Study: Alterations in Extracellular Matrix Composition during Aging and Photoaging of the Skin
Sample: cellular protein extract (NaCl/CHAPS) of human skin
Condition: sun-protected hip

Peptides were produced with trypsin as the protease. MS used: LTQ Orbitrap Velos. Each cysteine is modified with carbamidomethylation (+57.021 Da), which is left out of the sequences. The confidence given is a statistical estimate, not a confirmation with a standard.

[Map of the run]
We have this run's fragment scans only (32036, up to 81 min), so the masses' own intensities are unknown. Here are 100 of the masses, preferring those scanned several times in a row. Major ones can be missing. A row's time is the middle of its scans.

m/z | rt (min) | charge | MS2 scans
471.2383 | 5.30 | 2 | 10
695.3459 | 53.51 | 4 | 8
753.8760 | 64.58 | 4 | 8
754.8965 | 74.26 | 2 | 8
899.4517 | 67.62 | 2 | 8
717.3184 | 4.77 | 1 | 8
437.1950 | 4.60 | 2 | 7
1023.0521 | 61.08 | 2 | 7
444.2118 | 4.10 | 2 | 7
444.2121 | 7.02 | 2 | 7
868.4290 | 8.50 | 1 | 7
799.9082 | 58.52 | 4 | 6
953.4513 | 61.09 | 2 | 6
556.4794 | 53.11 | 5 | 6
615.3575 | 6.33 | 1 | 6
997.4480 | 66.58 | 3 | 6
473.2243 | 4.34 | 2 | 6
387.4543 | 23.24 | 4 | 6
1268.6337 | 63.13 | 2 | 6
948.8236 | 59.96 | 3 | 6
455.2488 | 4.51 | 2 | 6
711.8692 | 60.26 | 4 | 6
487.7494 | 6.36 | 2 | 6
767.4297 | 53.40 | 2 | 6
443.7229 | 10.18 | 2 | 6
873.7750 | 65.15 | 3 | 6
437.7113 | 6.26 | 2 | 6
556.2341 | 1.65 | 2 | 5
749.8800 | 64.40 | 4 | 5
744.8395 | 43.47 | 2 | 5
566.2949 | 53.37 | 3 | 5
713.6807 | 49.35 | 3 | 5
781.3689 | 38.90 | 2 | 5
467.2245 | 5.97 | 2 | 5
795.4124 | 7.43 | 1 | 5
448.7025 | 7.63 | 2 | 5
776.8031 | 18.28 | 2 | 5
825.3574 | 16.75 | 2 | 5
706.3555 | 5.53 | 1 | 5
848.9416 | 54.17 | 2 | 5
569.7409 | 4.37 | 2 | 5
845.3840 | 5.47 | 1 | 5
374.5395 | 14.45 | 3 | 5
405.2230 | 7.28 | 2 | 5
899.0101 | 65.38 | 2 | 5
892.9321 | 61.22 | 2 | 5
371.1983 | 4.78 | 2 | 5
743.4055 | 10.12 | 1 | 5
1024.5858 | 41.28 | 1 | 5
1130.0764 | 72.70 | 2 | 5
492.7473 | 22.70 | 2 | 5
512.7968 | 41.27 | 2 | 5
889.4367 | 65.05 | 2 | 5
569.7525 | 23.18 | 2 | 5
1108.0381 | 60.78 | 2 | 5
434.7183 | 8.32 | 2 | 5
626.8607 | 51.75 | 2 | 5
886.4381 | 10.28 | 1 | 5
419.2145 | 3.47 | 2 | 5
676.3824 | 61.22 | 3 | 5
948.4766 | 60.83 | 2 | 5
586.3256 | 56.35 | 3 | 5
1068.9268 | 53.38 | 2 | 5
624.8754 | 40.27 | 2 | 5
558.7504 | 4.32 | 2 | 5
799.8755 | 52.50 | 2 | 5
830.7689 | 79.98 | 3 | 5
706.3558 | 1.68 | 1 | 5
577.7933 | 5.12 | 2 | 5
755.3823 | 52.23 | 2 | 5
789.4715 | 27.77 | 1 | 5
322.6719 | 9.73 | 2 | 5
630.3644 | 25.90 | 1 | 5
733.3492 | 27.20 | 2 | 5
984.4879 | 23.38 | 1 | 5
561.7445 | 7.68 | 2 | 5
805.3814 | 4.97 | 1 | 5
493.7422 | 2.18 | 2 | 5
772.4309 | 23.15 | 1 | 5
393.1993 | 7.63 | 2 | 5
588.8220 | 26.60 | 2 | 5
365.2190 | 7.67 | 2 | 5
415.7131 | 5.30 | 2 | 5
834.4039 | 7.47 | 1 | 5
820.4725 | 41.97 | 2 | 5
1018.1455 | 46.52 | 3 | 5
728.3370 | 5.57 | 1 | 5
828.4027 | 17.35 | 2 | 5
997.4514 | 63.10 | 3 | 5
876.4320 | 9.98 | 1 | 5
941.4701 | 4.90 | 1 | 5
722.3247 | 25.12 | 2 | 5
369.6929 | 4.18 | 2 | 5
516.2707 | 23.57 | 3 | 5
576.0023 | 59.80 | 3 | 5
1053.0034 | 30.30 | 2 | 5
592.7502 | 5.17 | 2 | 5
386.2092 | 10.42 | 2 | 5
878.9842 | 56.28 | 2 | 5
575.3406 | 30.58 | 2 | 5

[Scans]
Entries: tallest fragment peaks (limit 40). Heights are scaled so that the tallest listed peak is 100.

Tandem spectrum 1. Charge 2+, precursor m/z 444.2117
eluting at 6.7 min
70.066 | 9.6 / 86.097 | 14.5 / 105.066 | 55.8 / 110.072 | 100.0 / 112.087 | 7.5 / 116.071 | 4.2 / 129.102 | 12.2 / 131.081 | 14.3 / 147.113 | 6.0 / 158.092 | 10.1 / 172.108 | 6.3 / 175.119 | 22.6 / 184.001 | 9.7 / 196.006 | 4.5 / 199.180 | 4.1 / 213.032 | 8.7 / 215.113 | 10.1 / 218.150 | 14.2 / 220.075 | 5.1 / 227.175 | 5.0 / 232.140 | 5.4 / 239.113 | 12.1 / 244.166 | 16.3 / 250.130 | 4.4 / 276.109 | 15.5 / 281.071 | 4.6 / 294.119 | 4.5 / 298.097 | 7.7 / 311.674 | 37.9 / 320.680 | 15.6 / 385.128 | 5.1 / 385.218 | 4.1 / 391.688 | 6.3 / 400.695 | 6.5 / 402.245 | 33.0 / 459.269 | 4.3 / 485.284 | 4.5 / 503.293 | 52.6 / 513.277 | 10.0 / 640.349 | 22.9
Suggested sequence: SCHTGLGR
Confidence: 0.65
Runners-up: SCHTAVGR - 0.30
The evidence is split between these peptides.
From: Serotransferrin (TF, P02787), if the peptide is right
Assigned peaks (first sequence): 86.097 immonium L/I, 110.072 immonium H, 112.087 immonium R-NH3, 158.092 y1-NH3+, 175.119 y1+, 215.113 y2-NH3+, 220.075 a2+, 232.140 y2+, 239.113 HT internal, 298.097 CH internal, 311.674 y6-H2O++, 320.680 y6++, 385.128 b3+, 385.218 y4-NH3+, 391.688 y7-H2O++, 400.695 y7++, 402.245 y4+, 485.284 y5-H2O+, 503.293 y5+, 640.349 y6+

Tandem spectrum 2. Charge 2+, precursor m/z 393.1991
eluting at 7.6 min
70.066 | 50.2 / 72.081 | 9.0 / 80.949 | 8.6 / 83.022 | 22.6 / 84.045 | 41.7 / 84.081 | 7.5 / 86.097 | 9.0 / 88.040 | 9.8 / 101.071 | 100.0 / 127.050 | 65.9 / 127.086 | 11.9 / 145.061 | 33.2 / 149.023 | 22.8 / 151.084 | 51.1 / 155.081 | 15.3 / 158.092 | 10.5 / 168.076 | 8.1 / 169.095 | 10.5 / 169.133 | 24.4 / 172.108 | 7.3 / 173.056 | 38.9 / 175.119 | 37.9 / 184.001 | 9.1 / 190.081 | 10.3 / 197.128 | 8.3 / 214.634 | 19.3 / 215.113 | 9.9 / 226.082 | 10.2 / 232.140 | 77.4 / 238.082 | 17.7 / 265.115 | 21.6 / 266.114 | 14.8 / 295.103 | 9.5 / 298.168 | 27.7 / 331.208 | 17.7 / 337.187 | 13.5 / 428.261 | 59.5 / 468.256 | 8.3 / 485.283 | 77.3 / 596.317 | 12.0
Suggested sequence: GDQGPVGR
Confidence: 0.99
From: Collagen alpha-2(I) chain (COL1A2, P08123)
Assigned peaks: 70.066 immonium P, 72.081 immonium V, 84.045 immonium Q-NH3, 88.040 immonium D, 101.071 immonium Q, 127.086 GP-CO internal, 145.061 a2+, 155.081 GP internal, 158.092 y1-NH3+, 169.133 PV-CO internal, 173.056 b2+, 175.119 y1+, 197.128 PV internal, 214.634 y4++, 215.113 y2-NH3+, 232.140 y2+, 331.208 y3+, 428.261 y4+, 468.256 y5-NH3+, 485.283 y5+, 596.317 y6-NH3+

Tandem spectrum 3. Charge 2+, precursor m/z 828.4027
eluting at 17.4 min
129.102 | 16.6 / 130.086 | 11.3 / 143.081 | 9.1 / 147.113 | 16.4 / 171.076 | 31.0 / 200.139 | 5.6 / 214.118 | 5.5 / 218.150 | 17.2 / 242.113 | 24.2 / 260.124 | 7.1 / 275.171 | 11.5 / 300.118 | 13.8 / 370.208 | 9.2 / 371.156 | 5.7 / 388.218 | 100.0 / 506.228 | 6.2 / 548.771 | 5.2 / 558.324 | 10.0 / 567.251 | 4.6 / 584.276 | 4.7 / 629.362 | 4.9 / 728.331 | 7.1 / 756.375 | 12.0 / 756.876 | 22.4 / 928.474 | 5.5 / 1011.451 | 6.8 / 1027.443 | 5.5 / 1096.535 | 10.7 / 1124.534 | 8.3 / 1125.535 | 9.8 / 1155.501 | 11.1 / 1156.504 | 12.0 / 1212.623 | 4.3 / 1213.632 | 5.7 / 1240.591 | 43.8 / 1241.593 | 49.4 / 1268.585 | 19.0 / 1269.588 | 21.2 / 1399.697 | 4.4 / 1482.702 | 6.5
Suggested sequence: GSP[Oxidation]GEAGRP[Oxidation]GEAGLP[Oxidation]GAK
Confidence: 0.65
Runners-up: anything else - 0.35
From: Collagen alpha-1(I) chain (COL1A1, P02452), if the peptide is right
Assigned peaks: 129.102 y1-H2O+, 130.086 y1-NH3+, 143.081 P[Oxidation]G-CO internal, 147.113 y1+, 171.076 P[Oxidation]G internal, 200.139 y2-H2O+, 218.150 y2+, 242.113 P[Oxidation]GA internal, 275.171 y3+, 300.118 P[Oxidation]GE internal, 370.208 y4-H2O+, 371.156 P[Oxidation]GEA internal, 388.218 y4+, 558.324 y6+, 584.276 P[Oxidation]GEAGR internal, 629.362 y7+, 728.331 b8+, 756.375 y16++, 928.474 y10+, 1027.443 b11+, 1155.501 b13+, 1156.504 b13+ 13C, 1212.623 y13+, 1213.632 y13+ 13C, 1240.591 a14+, 1241.593 a14+ 13C, 1268.585 b14+, 1269.588 b14+ 13C

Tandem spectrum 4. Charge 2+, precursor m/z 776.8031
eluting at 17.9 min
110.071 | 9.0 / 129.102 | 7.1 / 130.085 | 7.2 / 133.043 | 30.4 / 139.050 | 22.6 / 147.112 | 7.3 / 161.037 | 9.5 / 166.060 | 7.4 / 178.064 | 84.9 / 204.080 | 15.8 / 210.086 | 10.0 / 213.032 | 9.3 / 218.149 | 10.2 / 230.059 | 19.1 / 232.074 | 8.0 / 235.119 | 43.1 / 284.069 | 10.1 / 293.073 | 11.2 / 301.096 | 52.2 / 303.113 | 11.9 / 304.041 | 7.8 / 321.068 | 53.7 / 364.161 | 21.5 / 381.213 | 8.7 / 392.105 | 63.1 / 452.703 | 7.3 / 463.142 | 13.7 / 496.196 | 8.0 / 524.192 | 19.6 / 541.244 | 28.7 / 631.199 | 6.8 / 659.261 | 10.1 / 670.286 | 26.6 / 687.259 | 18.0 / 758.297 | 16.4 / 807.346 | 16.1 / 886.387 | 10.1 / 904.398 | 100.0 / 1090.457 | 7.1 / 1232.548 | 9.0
Suggested sequence: CCAAADPHECYAK
Confidence: 0.99
From: Albumin (ALB, P02768)
Assigned peaks: 110.071 immonium H, 129.102 y1-H2O+, 130.085 y1-NH3+, 133.043 a1+, 147.112 y1+, 204.080 CA-CO internal, 218.149 y2+, 232.074 CA internal, 235.119 PH internal, 293.073 a2+, 303.113 CAA internal, 321.068 b2+, 364.161 PHE internal, 381.213 y3+, 392.105 b3+, 452.703 y7++, 463.142 b4+, 524.192 PHEC internal, 541.244 y4+, 631.199 b6-H2O+, 670.286 y5+, 687.259 PHECY internal, 758.297 PHECYA internal, 807.346 y6+, 886.387 y7-H2O+, 904.398 y7+, 1090.457 y9+

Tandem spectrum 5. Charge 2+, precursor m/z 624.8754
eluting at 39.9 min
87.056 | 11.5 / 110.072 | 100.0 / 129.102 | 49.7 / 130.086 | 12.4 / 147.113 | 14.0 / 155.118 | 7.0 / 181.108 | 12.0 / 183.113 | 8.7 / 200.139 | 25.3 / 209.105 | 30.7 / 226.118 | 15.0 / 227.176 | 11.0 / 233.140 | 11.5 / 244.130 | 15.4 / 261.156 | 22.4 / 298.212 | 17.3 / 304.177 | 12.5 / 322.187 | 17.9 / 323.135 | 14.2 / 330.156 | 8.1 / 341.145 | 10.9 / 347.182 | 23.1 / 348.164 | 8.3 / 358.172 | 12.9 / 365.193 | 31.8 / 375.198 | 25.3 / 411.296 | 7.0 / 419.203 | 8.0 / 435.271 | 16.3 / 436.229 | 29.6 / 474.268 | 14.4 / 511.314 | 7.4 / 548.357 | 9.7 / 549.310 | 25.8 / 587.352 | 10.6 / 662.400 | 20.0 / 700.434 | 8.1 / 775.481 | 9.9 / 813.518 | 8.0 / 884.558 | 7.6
Suggested sequence: NLHALILVNNK
Confidence: 0.99
From: Decorin (DCN, P07585)
Assigned peaks: 87.056 a1+, 110.072 immonium H, 129.102 y1-H2O+, 130.086 y1-NH3+, 147.113 y1+, 181.108 HA-CO internal, 200.139 a2+, 209.105 HA internal, 227.176 LI internal, 244.130 y2-NH3+, 261.156 y2+, 298.212 ALI internal, 322.187 LHA internal, 347.182 b3-H2O+, 348.164 b3-NH3+, 358.172 y3-NH3+, 365.193 b3+, 375.198 y3+, 411.296 ALIL internal, 419.203 b4-NH3+, 435.271 LHAL internal, 436.229 b4+, 474.268 y4+, 511.314 y9++, 549.310 b5+, 587.352 y5+, 662.400 b6+, 700.434 y6+, 775.481 b7+, 813.518 y7+, 884.558 y8+

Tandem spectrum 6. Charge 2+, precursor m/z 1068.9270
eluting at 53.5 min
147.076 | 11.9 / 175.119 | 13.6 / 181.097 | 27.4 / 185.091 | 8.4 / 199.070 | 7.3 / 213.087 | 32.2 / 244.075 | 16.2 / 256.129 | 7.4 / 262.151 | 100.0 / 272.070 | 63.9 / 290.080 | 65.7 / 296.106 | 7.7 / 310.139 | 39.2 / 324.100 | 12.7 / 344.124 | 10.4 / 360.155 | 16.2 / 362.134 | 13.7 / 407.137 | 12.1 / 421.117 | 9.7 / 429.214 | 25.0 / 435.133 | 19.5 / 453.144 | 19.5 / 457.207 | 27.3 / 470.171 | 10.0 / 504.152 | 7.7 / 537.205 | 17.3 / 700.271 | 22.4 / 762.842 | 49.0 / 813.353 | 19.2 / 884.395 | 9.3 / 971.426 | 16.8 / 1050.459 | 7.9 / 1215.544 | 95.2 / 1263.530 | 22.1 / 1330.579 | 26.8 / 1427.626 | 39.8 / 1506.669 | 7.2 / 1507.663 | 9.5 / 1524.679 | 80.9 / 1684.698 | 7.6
Suggested sequence: ECYCPPDFPSALYCDSR
Confidence: 0.99
From: Prolargin (PRELP, P51888)
Assigned peaks: 175.119 y1+, 185.091 PS internal, 213.087 PD internal, 256.129 PSA internal, 262.151 y2+, 272.070 b2-H2O+, 290.080 b2+, 296.106 CY-CO internal, 310.139 PPD internal, 324.100 CY internal, 360.155 y3-NH3+, 435.133 b3-H2O+, 453.144 b3+, 457.207 PPDF internal, 470.171 CPPD internal, 537.205 y4+, 700.271 y5+, 762.842 y13++, 813.353 y6+, 884.395 y7+, 971.426 y8+, 1050.459 y9-H2O+, 1215.544 y10+, 1330.579 y11+, 1427.626 y12+, 1506.669 y13-H2O+, 1507.663 y13-NH3+, 1524.679 y13+, 1684.698 y14+

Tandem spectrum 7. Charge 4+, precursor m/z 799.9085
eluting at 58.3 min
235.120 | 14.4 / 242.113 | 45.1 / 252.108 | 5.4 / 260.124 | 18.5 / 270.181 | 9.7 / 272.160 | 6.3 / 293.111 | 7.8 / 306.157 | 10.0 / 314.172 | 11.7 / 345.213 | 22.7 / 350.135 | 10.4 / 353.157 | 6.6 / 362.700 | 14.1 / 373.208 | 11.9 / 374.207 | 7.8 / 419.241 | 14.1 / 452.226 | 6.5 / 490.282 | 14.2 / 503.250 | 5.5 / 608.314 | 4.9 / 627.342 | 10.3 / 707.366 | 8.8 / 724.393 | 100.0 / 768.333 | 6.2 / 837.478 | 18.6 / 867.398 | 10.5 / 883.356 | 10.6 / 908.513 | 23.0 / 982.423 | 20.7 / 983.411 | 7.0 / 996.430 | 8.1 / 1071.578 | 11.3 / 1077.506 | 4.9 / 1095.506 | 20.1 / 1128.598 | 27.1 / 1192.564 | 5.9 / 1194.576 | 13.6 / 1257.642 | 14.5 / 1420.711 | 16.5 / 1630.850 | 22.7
Suggested sequence: TTGIVLDSGDGVTHNVPIYEGYALPHAIMR
Confidence: 0.90
From: Actin, gamma-enteric smooth muscle (ACTG2, P63267) (or a close relative)
Assigned peaks: 235.120 PH internal, 242.113 b3-H2O+, 252.108 HN internal, 260.124 b3+, 270.181 GIV internal, 272.160 TGI internal, 293.111 YE internal, 306.157 y2+, 314.172 y5++, 345.213 a4+, 350.135 YEG internal, 353.157 THN internal, 362.700 y6++, 373.208 b4+, 374.207 PIY internal, 419.241 y3+, 452.226 VTHN internal, 490.282 y4+, 503.250 PIYE internal, 627.342 y5+, 707.366 y6-NH3+, 724.393 y6+, 837.478 y7+, 908.513 y8+, 1071.578 y9+, 1128.598 y10+, 1257.642 y11+, 1420.711 y12+, 1630.850 y14+

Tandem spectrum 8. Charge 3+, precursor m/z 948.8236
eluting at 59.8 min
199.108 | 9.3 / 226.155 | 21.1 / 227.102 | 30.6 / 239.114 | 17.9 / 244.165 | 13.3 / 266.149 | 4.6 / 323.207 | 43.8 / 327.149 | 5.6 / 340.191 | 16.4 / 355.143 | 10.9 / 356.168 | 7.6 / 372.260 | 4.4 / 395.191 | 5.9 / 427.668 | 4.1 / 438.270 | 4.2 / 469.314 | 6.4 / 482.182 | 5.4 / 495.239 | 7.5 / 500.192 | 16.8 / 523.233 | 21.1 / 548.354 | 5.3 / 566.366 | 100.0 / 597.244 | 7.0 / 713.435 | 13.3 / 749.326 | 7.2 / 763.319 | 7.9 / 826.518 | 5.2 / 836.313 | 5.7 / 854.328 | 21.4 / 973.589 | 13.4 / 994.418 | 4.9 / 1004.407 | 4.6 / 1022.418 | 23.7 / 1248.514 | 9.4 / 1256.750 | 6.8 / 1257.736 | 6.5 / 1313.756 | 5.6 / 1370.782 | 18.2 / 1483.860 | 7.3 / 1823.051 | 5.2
Suggested sequence: THTCPPCPAPELLGGPSVFLFPPKPK
Confidence: 0.98
From: Immunoglobulin gamma-1 heavy chain (P0DOX5) (or a close relative)
Assigned peaks: 199.108 PE-CO internal, 226.155 y2-H2O+, 227.102 PE internal, 239.114 b2+, 244.165 y2+, 266.149 PAP internal, 323.207 PPK internal, 355.143 CPP internal, 372.260 y3+, 395.191 PAPE internal, 427.668 b7++, 469.314 y4+, 482.182 b4-H2O+, 500.192 b4+, 523.233 PPCPA internal, 566.366 y5+, 597.244 b5+, 713.435 y6+, 826.518 y7+, 836.313 b7-H2O+, 854.328 b7+, 973.589 y8+, 994.418 a9+, 1004.407 b9-H2O+, 1022.418 b9+, 1248.514 b11+, 1256.750 y11+, 1313.756 y12+, 1370.782 y13+, 1483.860 y14+, 1823.051 y17+

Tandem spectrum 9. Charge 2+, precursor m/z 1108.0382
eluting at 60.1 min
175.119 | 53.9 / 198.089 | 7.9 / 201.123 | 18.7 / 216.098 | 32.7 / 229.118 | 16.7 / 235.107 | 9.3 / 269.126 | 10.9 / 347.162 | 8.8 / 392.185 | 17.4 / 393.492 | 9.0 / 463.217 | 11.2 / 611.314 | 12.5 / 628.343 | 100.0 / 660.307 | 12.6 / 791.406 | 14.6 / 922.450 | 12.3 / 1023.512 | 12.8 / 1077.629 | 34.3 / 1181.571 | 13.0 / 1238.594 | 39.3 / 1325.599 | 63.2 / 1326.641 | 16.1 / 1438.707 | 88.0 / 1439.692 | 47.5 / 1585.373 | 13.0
Suggested sequence: DLYANTVLSGGTTMYPGIADR
Confidence: 0.99
From: Actin, cytoplasmic 1 (ACTB, P60709) (or a close relative)
Assigned peaks: 175.119 y1+, 198.089 NT-H2O internal, 201.123 a2+, 216.098 NT internal, 229.118 b2+, 235.107 YA internal, 392.185 b3+, 463.217 b4+, 611.314 y6-NH3+, 628.343 y6+, 660.307 b6-H2O+, 791.406 y7+, 922.450 y8+, 1023.512 y9+, 1181.571 y11+, 1238.594 y12+, 1325.599 y13+, 1438.707 y14+

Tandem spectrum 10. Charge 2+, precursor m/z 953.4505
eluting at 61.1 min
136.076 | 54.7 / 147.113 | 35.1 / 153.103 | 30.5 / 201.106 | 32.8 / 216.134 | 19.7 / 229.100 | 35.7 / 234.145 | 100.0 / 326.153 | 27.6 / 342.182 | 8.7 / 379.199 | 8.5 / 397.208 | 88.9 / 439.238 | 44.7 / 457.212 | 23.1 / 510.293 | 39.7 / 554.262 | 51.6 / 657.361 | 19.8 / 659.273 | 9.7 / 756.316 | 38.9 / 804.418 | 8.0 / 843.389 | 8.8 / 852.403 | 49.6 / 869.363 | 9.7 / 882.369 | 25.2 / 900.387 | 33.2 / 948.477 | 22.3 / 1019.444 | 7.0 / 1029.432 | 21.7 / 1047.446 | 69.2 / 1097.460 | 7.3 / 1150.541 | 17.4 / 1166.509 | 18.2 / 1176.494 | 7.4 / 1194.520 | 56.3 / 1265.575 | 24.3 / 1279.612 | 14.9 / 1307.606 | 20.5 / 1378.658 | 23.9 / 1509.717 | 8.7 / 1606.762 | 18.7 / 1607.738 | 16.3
Suggested sequence: TTPPMLDSDGSFFLYSK
Confidence: 0.99
From: Immunoglobulin heavy constant gamma 3 (IGHG3, P01860) (or a close relative)
Assigned peaks: 136.076 immonium Y, 147.113 y1+, 201.106 PM-CO internal, 216.134 y2-H2O+, 229.100 PM internal, 234.145 y2+, 326.153 PPM internal, 342.182 PML internal, 379.199 b4-H2O+, 397.208 b4+, 439.238 PPML internal, 457.212 PMLD internal, 510.293 y4+, 554.262 PPMLD internal, 657.361 y5+, 659.273 PMLDSD internal, 804.418 y6+, 843.389 b8+, 852.403 y15++, 948.477 y8+, 1150.541 y10+, 1265.575 y11+, 1378.658 y12+, 1509.717 b14+, 1606.762 y14+

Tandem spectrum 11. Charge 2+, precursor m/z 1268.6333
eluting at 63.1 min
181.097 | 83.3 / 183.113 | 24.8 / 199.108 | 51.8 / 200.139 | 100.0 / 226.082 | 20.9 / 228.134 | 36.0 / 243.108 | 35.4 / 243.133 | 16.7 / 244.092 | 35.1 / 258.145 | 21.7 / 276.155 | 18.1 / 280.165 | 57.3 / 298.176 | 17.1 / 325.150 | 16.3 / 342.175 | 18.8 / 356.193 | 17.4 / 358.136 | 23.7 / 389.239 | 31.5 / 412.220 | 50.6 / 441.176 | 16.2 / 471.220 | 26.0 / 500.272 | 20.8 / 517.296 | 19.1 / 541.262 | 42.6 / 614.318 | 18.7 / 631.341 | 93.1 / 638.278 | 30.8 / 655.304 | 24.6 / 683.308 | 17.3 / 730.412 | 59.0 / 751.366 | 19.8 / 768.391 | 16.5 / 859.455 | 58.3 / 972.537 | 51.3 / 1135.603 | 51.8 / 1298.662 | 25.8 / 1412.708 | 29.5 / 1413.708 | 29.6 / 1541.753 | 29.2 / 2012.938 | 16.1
Suggested sequence: NIPTVNENLENYYLEVNQLEK
Confidence: 0.99
From: Lumican (LUM, P51884)
Assigned peaks: 181.097 PT-H2O internal, 199.108 PT internal, 200.139 a2+, 226.082 NE-H2O internal, 228.134 b2+, 243.108 NQ internal, 243.133 LE internal, 244.092 NE internal, 258.145 y2-H2O+, 276.155 y2+, 280.165 PTV-H2O internal, 298.176 PTV internal, 356.193 NQL internal, 358.136 NEN internal, 389.239 y3+, 412.220 PTVN internal, 441.176 NYY internal, 471.220 NENL internal, 500.272 y4-NH3+, 517.296 y4+, 541.262 PTVNE internal, 614.318 y5-NH3+, 631.341 y5+, 655.304 PTVNEN internal, 730.412 y6+, 751.366 b7-NH3+, 768.391 b7+, 859.455 y7+, 972.537 y8+, 1135.603 y9+, 1298.662 y10+, 1412.708 y11+, 1413.708 y11+ 13C, 1541.753 y12+

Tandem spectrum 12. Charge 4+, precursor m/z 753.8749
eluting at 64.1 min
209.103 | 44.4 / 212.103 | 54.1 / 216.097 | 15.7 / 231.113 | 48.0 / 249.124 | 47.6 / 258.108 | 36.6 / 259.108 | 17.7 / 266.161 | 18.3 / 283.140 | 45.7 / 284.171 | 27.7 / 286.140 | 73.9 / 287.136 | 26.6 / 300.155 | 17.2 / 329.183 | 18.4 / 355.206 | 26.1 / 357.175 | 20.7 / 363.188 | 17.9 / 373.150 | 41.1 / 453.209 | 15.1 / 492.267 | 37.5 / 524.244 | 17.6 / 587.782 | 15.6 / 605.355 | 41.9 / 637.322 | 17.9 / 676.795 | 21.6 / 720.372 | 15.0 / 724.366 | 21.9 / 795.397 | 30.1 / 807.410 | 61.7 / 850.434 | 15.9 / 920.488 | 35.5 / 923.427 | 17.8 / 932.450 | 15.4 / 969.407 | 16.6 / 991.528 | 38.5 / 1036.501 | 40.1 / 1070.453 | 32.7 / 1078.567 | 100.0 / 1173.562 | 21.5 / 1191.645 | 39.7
Suggested sequence: VADALTNAVAHVDDM[Oxidation]PNALSALSDLHAHK
Confidence: 0.90
From: Hemoglobin subunit alpha (HBA1, P69905) (or a close relative)
Assigned peaks: 209.103 AH internal, 212.103 PN internal, 216.097 TN internal, 258.108 ADA internal, 266.161 y2-H2O+, 283.140 PNA internal, 284.171 y2+, 286.140 b3+, 287.136 TNA internal, 300.155 DAL internal, 329.183 a4+, 355.206 y3+, 357.175 b4+, 453.209 SDLH internal, 492.267 y4+, 605.355 y5+, 720.372 y6+, 807.410 y7+, 920.488 y8+, 991.528 y9+, 1078.567 y10+, 1191.645 y11+

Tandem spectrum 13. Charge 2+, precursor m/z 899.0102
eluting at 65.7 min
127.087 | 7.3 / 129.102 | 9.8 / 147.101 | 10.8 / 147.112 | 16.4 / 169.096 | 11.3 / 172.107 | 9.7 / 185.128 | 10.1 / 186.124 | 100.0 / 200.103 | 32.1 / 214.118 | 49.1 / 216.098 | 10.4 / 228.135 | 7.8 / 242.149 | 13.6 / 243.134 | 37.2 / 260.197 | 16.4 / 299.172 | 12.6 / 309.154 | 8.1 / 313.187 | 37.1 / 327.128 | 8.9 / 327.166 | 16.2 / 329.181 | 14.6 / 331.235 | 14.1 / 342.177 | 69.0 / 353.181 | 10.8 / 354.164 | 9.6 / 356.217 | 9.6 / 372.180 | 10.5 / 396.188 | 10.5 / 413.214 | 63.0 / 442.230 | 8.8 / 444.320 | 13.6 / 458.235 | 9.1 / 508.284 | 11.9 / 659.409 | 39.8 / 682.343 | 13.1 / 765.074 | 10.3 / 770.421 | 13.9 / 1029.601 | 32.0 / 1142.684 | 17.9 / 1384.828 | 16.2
Suggested sequence: NVQALEIELQSQLALK
Confidence: 0.99
From: Keratin, type I cytoskeletal 10 (KRT10, P13645) (or a close relative)
Assigned peaks: 129.102 y1-H2O+, 147.112 y1+, 172.107 QA-CO internal, 185.128 AL internal, 186.124 a2+, 200.103 QA internal, 214.118 b2+, 216.098 QS internal, 228.135 VQ internal, 242.149 LQ internal, 243.134 LE internal, 260.197 y2+, 299.172 VQA internal, 313.187 QAL internal, 329.181 LQS internal, 331.235 y3+, 342.177 b3+, 354.164 EIE-H2O internal, 356.217 LEI internal, 372.180 EIE internal, 396.188 b4-NH3+, 413.214 b4+, 442.230 QALE internal, 444.320 y4+, 508.284 b5-H2O+, 659.409 y6+, 1029.601 y9+, 1142.684 y10+, 1384.828 y12+

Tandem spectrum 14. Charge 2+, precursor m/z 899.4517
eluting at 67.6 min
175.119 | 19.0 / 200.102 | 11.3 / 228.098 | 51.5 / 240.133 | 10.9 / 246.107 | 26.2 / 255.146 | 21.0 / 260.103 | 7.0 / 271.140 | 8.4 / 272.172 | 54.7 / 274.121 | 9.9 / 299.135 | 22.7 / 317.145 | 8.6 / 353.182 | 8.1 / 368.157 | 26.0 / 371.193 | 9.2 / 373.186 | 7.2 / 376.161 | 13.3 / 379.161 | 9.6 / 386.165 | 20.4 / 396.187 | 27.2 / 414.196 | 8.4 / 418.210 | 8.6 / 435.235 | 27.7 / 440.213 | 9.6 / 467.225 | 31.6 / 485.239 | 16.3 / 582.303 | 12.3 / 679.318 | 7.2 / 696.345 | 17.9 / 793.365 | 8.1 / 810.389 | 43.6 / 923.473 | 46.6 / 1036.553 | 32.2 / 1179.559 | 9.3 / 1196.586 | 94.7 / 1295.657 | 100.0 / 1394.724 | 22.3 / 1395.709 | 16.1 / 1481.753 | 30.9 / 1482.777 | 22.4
Suggested sequence: SGTASVVCLLNNFYPR
Confidence: 0.99
From: Immunoglobulin kappa light chain (P0DOX7) (or a close relative)
Assigned peaks: 175.119 y1+, 228.098 b3-H2O+, 246.107 b3+, 255.146 y2-NH3+, 272.172 y2+, 274.121 CL internal, 299.135 b4-H2O+, 317.145 b4+, 376.161 NNF internal, 386.165 b5-H2O+, 418.210 y3-NH3+, 435.235 y3+, 485.239 b6-H2O+, 582.303 y4+, 679.318 y5-NH3+, 696.345 y5+, 793.365 y6-NH3+, 810.389 y6+, 923.473 y7+, 1036.553 y8+, 1179.559 y9-NH3+, 1196.586 y9+, 1295.657 y10+, 1394.724 y11+, 1481.753 y12+

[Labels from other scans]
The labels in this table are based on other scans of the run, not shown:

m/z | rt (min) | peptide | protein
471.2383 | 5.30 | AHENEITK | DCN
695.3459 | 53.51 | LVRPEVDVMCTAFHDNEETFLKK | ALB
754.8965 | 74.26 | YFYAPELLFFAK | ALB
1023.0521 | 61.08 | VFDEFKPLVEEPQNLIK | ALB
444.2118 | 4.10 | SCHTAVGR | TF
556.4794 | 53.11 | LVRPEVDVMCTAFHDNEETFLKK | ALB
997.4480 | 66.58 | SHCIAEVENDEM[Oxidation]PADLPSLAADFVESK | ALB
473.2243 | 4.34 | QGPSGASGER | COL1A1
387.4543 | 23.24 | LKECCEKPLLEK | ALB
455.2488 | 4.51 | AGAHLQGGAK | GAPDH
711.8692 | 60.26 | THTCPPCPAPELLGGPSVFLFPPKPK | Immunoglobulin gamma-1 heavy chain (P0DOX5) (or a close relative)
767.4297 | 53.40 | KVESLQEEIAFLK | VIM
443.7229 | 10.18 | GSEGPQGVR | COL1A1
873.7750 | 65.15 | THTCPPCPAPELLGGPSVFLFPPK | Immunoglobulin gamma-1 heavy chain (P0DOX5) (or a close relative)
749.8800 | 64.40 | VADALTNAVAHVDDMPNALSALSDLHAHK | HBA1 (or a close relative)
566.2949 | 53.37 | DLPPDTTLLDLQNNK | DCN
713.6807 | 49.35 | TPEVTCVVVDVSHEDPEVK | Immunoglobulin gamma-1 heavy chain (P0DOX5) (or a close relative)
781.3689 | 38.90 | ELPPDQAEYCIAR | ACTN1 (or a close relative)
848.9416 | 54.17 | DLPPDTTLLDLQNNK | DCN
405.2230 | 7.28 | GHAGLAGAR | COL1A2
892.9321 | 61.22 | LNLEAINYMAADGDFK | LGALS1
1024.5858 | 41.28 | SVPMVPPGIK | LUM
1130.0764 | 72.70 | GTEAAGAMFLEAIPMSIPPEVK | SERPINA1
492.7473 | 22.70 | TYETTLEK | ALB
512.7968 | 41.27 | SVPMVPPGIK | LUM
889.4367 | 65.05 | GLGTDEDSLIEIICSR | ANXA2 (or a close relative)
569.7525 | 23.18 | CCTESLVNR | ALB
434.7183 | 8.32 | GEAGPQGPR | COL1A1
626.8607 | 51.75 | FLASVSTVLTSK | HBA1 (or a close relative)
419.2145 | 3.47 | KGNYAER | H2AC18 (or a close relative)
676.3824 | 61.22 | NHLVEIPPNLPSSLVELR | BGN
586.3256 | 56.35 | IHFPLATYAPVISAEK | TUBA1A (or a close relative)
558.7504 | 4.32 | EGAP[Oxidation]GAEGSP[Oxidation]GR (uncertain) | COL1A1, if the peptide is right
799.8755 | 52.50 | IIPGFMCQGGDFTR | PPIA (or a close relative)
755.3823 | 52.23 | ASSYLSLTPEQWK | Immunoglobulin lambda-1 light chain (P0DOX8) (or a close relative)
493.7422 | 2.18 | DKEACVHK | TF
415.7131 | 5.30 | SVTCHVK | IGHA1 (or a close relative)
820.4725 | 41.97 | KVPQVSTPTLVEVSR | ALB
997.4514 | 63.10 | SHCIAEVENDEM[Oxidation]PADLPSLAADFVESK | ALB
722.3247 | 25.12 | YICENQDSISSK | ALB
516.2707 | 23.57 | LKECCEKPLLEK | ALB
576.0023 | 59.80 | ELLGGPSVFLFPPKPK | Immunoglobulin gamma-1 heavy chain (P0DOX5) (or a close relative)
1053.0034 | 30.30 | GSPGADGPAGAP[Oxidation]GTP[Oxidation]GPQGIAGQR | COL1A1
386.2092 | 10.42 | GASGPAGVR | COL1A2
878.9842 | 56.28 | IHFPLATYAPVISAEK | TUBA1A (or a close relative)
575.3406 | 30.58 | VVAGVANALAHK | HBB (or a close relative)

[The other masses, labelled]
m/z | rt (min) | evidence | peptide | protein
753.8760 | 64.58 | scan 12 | VADALTNAVAHVDDM[Oxidation]PNALSALSDLHAHK | HBA1 (or a close relative)
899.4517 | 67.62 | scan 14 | SGTASVVCLLNNFYPR | Immunoglobulin kappa light chain (P0DOX7) (or a close relative)
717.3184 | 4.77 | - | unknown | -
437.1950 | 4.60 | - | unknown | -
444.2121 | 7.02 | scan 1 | SCHTGLGR (uncertain) | TF, if the peptide is right
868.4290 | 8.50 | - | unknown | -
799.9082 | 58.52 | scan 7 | TTGIVLDSGDGVTHNVPIYEGYALPHAIMR | ACTG2 (or a close relative)
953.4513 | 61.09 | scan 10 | TTPPMLDSDGSFFLYSK | IGHG3 (or a close relative)
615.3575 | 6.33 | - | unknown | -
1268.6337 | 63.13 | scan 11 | NIPTVNENLENYYLEVNQLEK | LUM
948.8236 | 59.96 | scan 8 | THTCPPCPAPELLGGPSVFLFPPKPK | Immunoglobulin gamma-1 heavy chain (P0DOX5) (or a close relative)
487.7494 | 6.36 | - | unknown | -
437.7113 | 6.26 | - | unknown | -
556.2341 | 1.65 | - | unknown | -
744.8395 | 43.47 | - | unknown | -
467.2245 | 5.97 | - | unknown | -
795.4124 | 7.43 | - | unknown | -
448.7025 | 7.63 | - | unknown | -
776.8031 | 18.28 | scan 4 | CCAAADPHECYAK | ALB
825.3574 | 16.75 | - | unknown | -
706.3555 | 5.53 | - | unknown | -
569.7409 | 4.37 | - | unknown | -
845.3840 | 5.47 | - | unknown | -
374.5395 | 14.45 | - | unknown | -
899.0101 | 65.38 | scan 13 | NVQALEIELQSQLALK | KRT10 (or a close relative)
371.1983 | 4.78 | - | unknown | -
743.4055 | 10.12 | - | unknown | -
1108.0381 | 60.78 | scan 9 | DLYANTVLSGGTTMYPGIADR | ACTB (or a close relative)
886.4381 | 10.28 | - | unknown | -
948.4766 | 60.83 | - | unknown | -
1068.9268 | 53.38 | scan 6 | ECYCPPDFPSALYCDSR | PRELP
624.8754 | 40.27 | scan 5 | NLHALILVNNK | DCN
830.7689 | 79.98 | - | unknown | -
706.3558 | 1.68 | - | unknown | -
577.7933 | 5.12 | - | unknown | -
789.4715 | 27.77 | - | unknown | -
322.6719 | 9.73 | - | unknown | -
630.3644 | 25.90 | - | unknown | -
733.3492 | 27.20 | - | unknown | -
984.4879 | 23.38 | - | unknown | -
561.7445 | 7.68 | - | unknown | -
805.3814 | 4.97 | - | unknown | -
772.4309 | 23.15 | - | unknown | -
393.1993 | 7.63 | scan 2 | GDQGPVGR | COL1A2
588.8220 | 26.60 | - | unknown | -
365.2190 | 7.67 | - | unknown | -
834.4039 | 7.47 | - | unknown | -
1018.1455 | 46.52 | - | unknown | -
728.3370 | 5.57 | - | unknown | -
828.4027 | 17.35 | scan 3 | GSP[Oxidation]GEAGRP[Oxidation]GEAGLP[Oxidation]GAK (uncertain) | COL1A1, if the peptide is right
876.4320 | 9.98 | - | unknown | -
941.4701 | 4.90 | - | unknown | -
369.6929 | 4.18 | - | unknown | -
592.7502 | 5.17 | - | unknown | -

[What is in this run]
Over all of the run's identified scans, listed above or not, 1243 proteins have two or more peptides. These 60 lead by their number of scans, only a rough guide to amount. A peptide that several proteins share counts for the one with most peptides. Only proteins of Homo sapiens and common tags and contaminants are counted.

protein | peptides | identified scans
Albumin (ALB, P02768) | 128 | 773
Collagen alpha-1(I) chain (COL1A1, P02452) | 53 | 219
Collagen alpha-3(VI) chain (COL6A3, P12111) | 120 | 216
Neuroblast differentiation-associated protein AHNAK (AHNAK, Q09666) | 147 | 192
Filamin-A (FLNA, P21333) | 118 | 184
Hemoglobin subunit alpha (HBA1, P69905) | 25 | 160
Myosin-11 (MYH11, P35749) | 116 | 159
Collagen alpha-1(III) chain (COL3A1, P02461) | 47 | 152
Actin, cytoplasmic 1 (ACTB, P60709) | 42 | 146
Collagen alpha-2(I) chain (COL1A2, P08123) | 55 | 145
Complement C3 (C3, P01024) | 95 | 143
Serotransferrin (TF, P02787) | 52 | 130
Hemoglobin subunit beta (HBB, P68871) | 20 | 127
Spectrin alpha chain, non-erythrocytic 1 (SPTAN1, Q13813) | 98 | 117
Decorin (DCN, P07585) | 37 | 110
Immunoglobulin gamma-1 heavy chain (P0DOX5) | 31 | 110
Fibrillin-1 (FBN1, P35555) | 78 | 101
Actin, gamma-enteric smooth muscle (ACTG2, P63267) | 22 | 100
Apolipoprotein B-100 (APOB, P04114) | 85 | 95
Lumican (LUM, P51884) | 20 | 94
Fatty acid synthase (FASN, P49327) | 76 | 91
Prolargin (PRELP, P51888) | 29 | 91
Vimentin (VIM, P08670) | 40 | 87
Tenascin-X (TNXB, P22105) | 77 | 86
Myosin-9 (MYH9, P35579) | 68 | 86
Spectrin beta chain, non-erythrocytic 1 (SPTBN1, Q01082) | 71 | 79
Annexin A2 (ANXA2, P07355) | 31 | 75
Alpha-2-macroglobulin (A2M, P01023) | 54 | 74
Collagen alpha-1(VI) chain (COL6A1, P12109) | 38 | 74
Pyruvate kinase PKM (PKM, P14618) | 44 | 72
Alpha-actinin-1 (ACTN1, P12814) | 50 | 71
Talin-1 (TLN1, Q9Y490) | 64 | 70
Collagen alpha-2(VI) chain (COL6A2, P12110) | 35 | 68
Plectin (PLEC, Q15149) | 61 | 64
Ras GTPase-activating-like protein IQGAP1 (IQGAP1, P46940) | 52 | 64
Gelsolin (GSN, P06396) | 36 | 59
Complement factor H (CFH, P08603) | 41 | 58
Glyceraldehyde-3-phosphate dehydrogenase (GAPDH, P04406) | 21 | 58
Clathrin heavy chain 1 (CLTC, Q00610) | 44 | 55
Tubulin beta-4B chain (TUBB4B, P68371) | 28 | 55
Keratin, type I cytoskeletal 10 (KRT10, P13645) | 32 | 54
Fibrinogen beta chain (FGB, P02675) | 31 | 53
Prelamin-A/C (LMNA, P02545) | 40 | 52
Alpha-1-antitrypsin (SERPINA1, P01009) | 26 | 52
Keratin, type II cytoskeletal 1 (KRT1, P04264) | 33 | 51
Alpha-enolase (ENO1, P06733) | 24 | 51
Cytoplasmic dynein 1 heavy chain 1 (DYNC1H1, Q14204) | 48 | 49
Tubulin alpha-1A chain (TUBA1A, Q71U36) (or a close relative) | 25 | 49
Immunoglobulin kappa light chain (P0DOX7) | 10 | 49
Vinculin (VCL, P18206) | 40 | 48
Hemopexin (HPX, P02790) | 21 | 48
Alpha-actinin-4 (ACTN4, O43707) | 34 | 47
Ceruloplasmin (CP, P00450) | 34 | 47
Heat shock 70 kDa protein 1A (HSPA1A, P0DMV8) | 29 | 47
Annexin A6 (ANXA6, P08133) | 34 | 46
Filaggrin (FLG, P20930) | 31 | 45
Haptoglobin (HP, P00738) | 25 | 45
Elongation factor 2 (EEF2, P13639) | 36 | 44
Glycogen phosphorylase, brain form (PYGB, P11216) | 35 | 44
Filamin-B (FLNB, O75369) | 41 | 43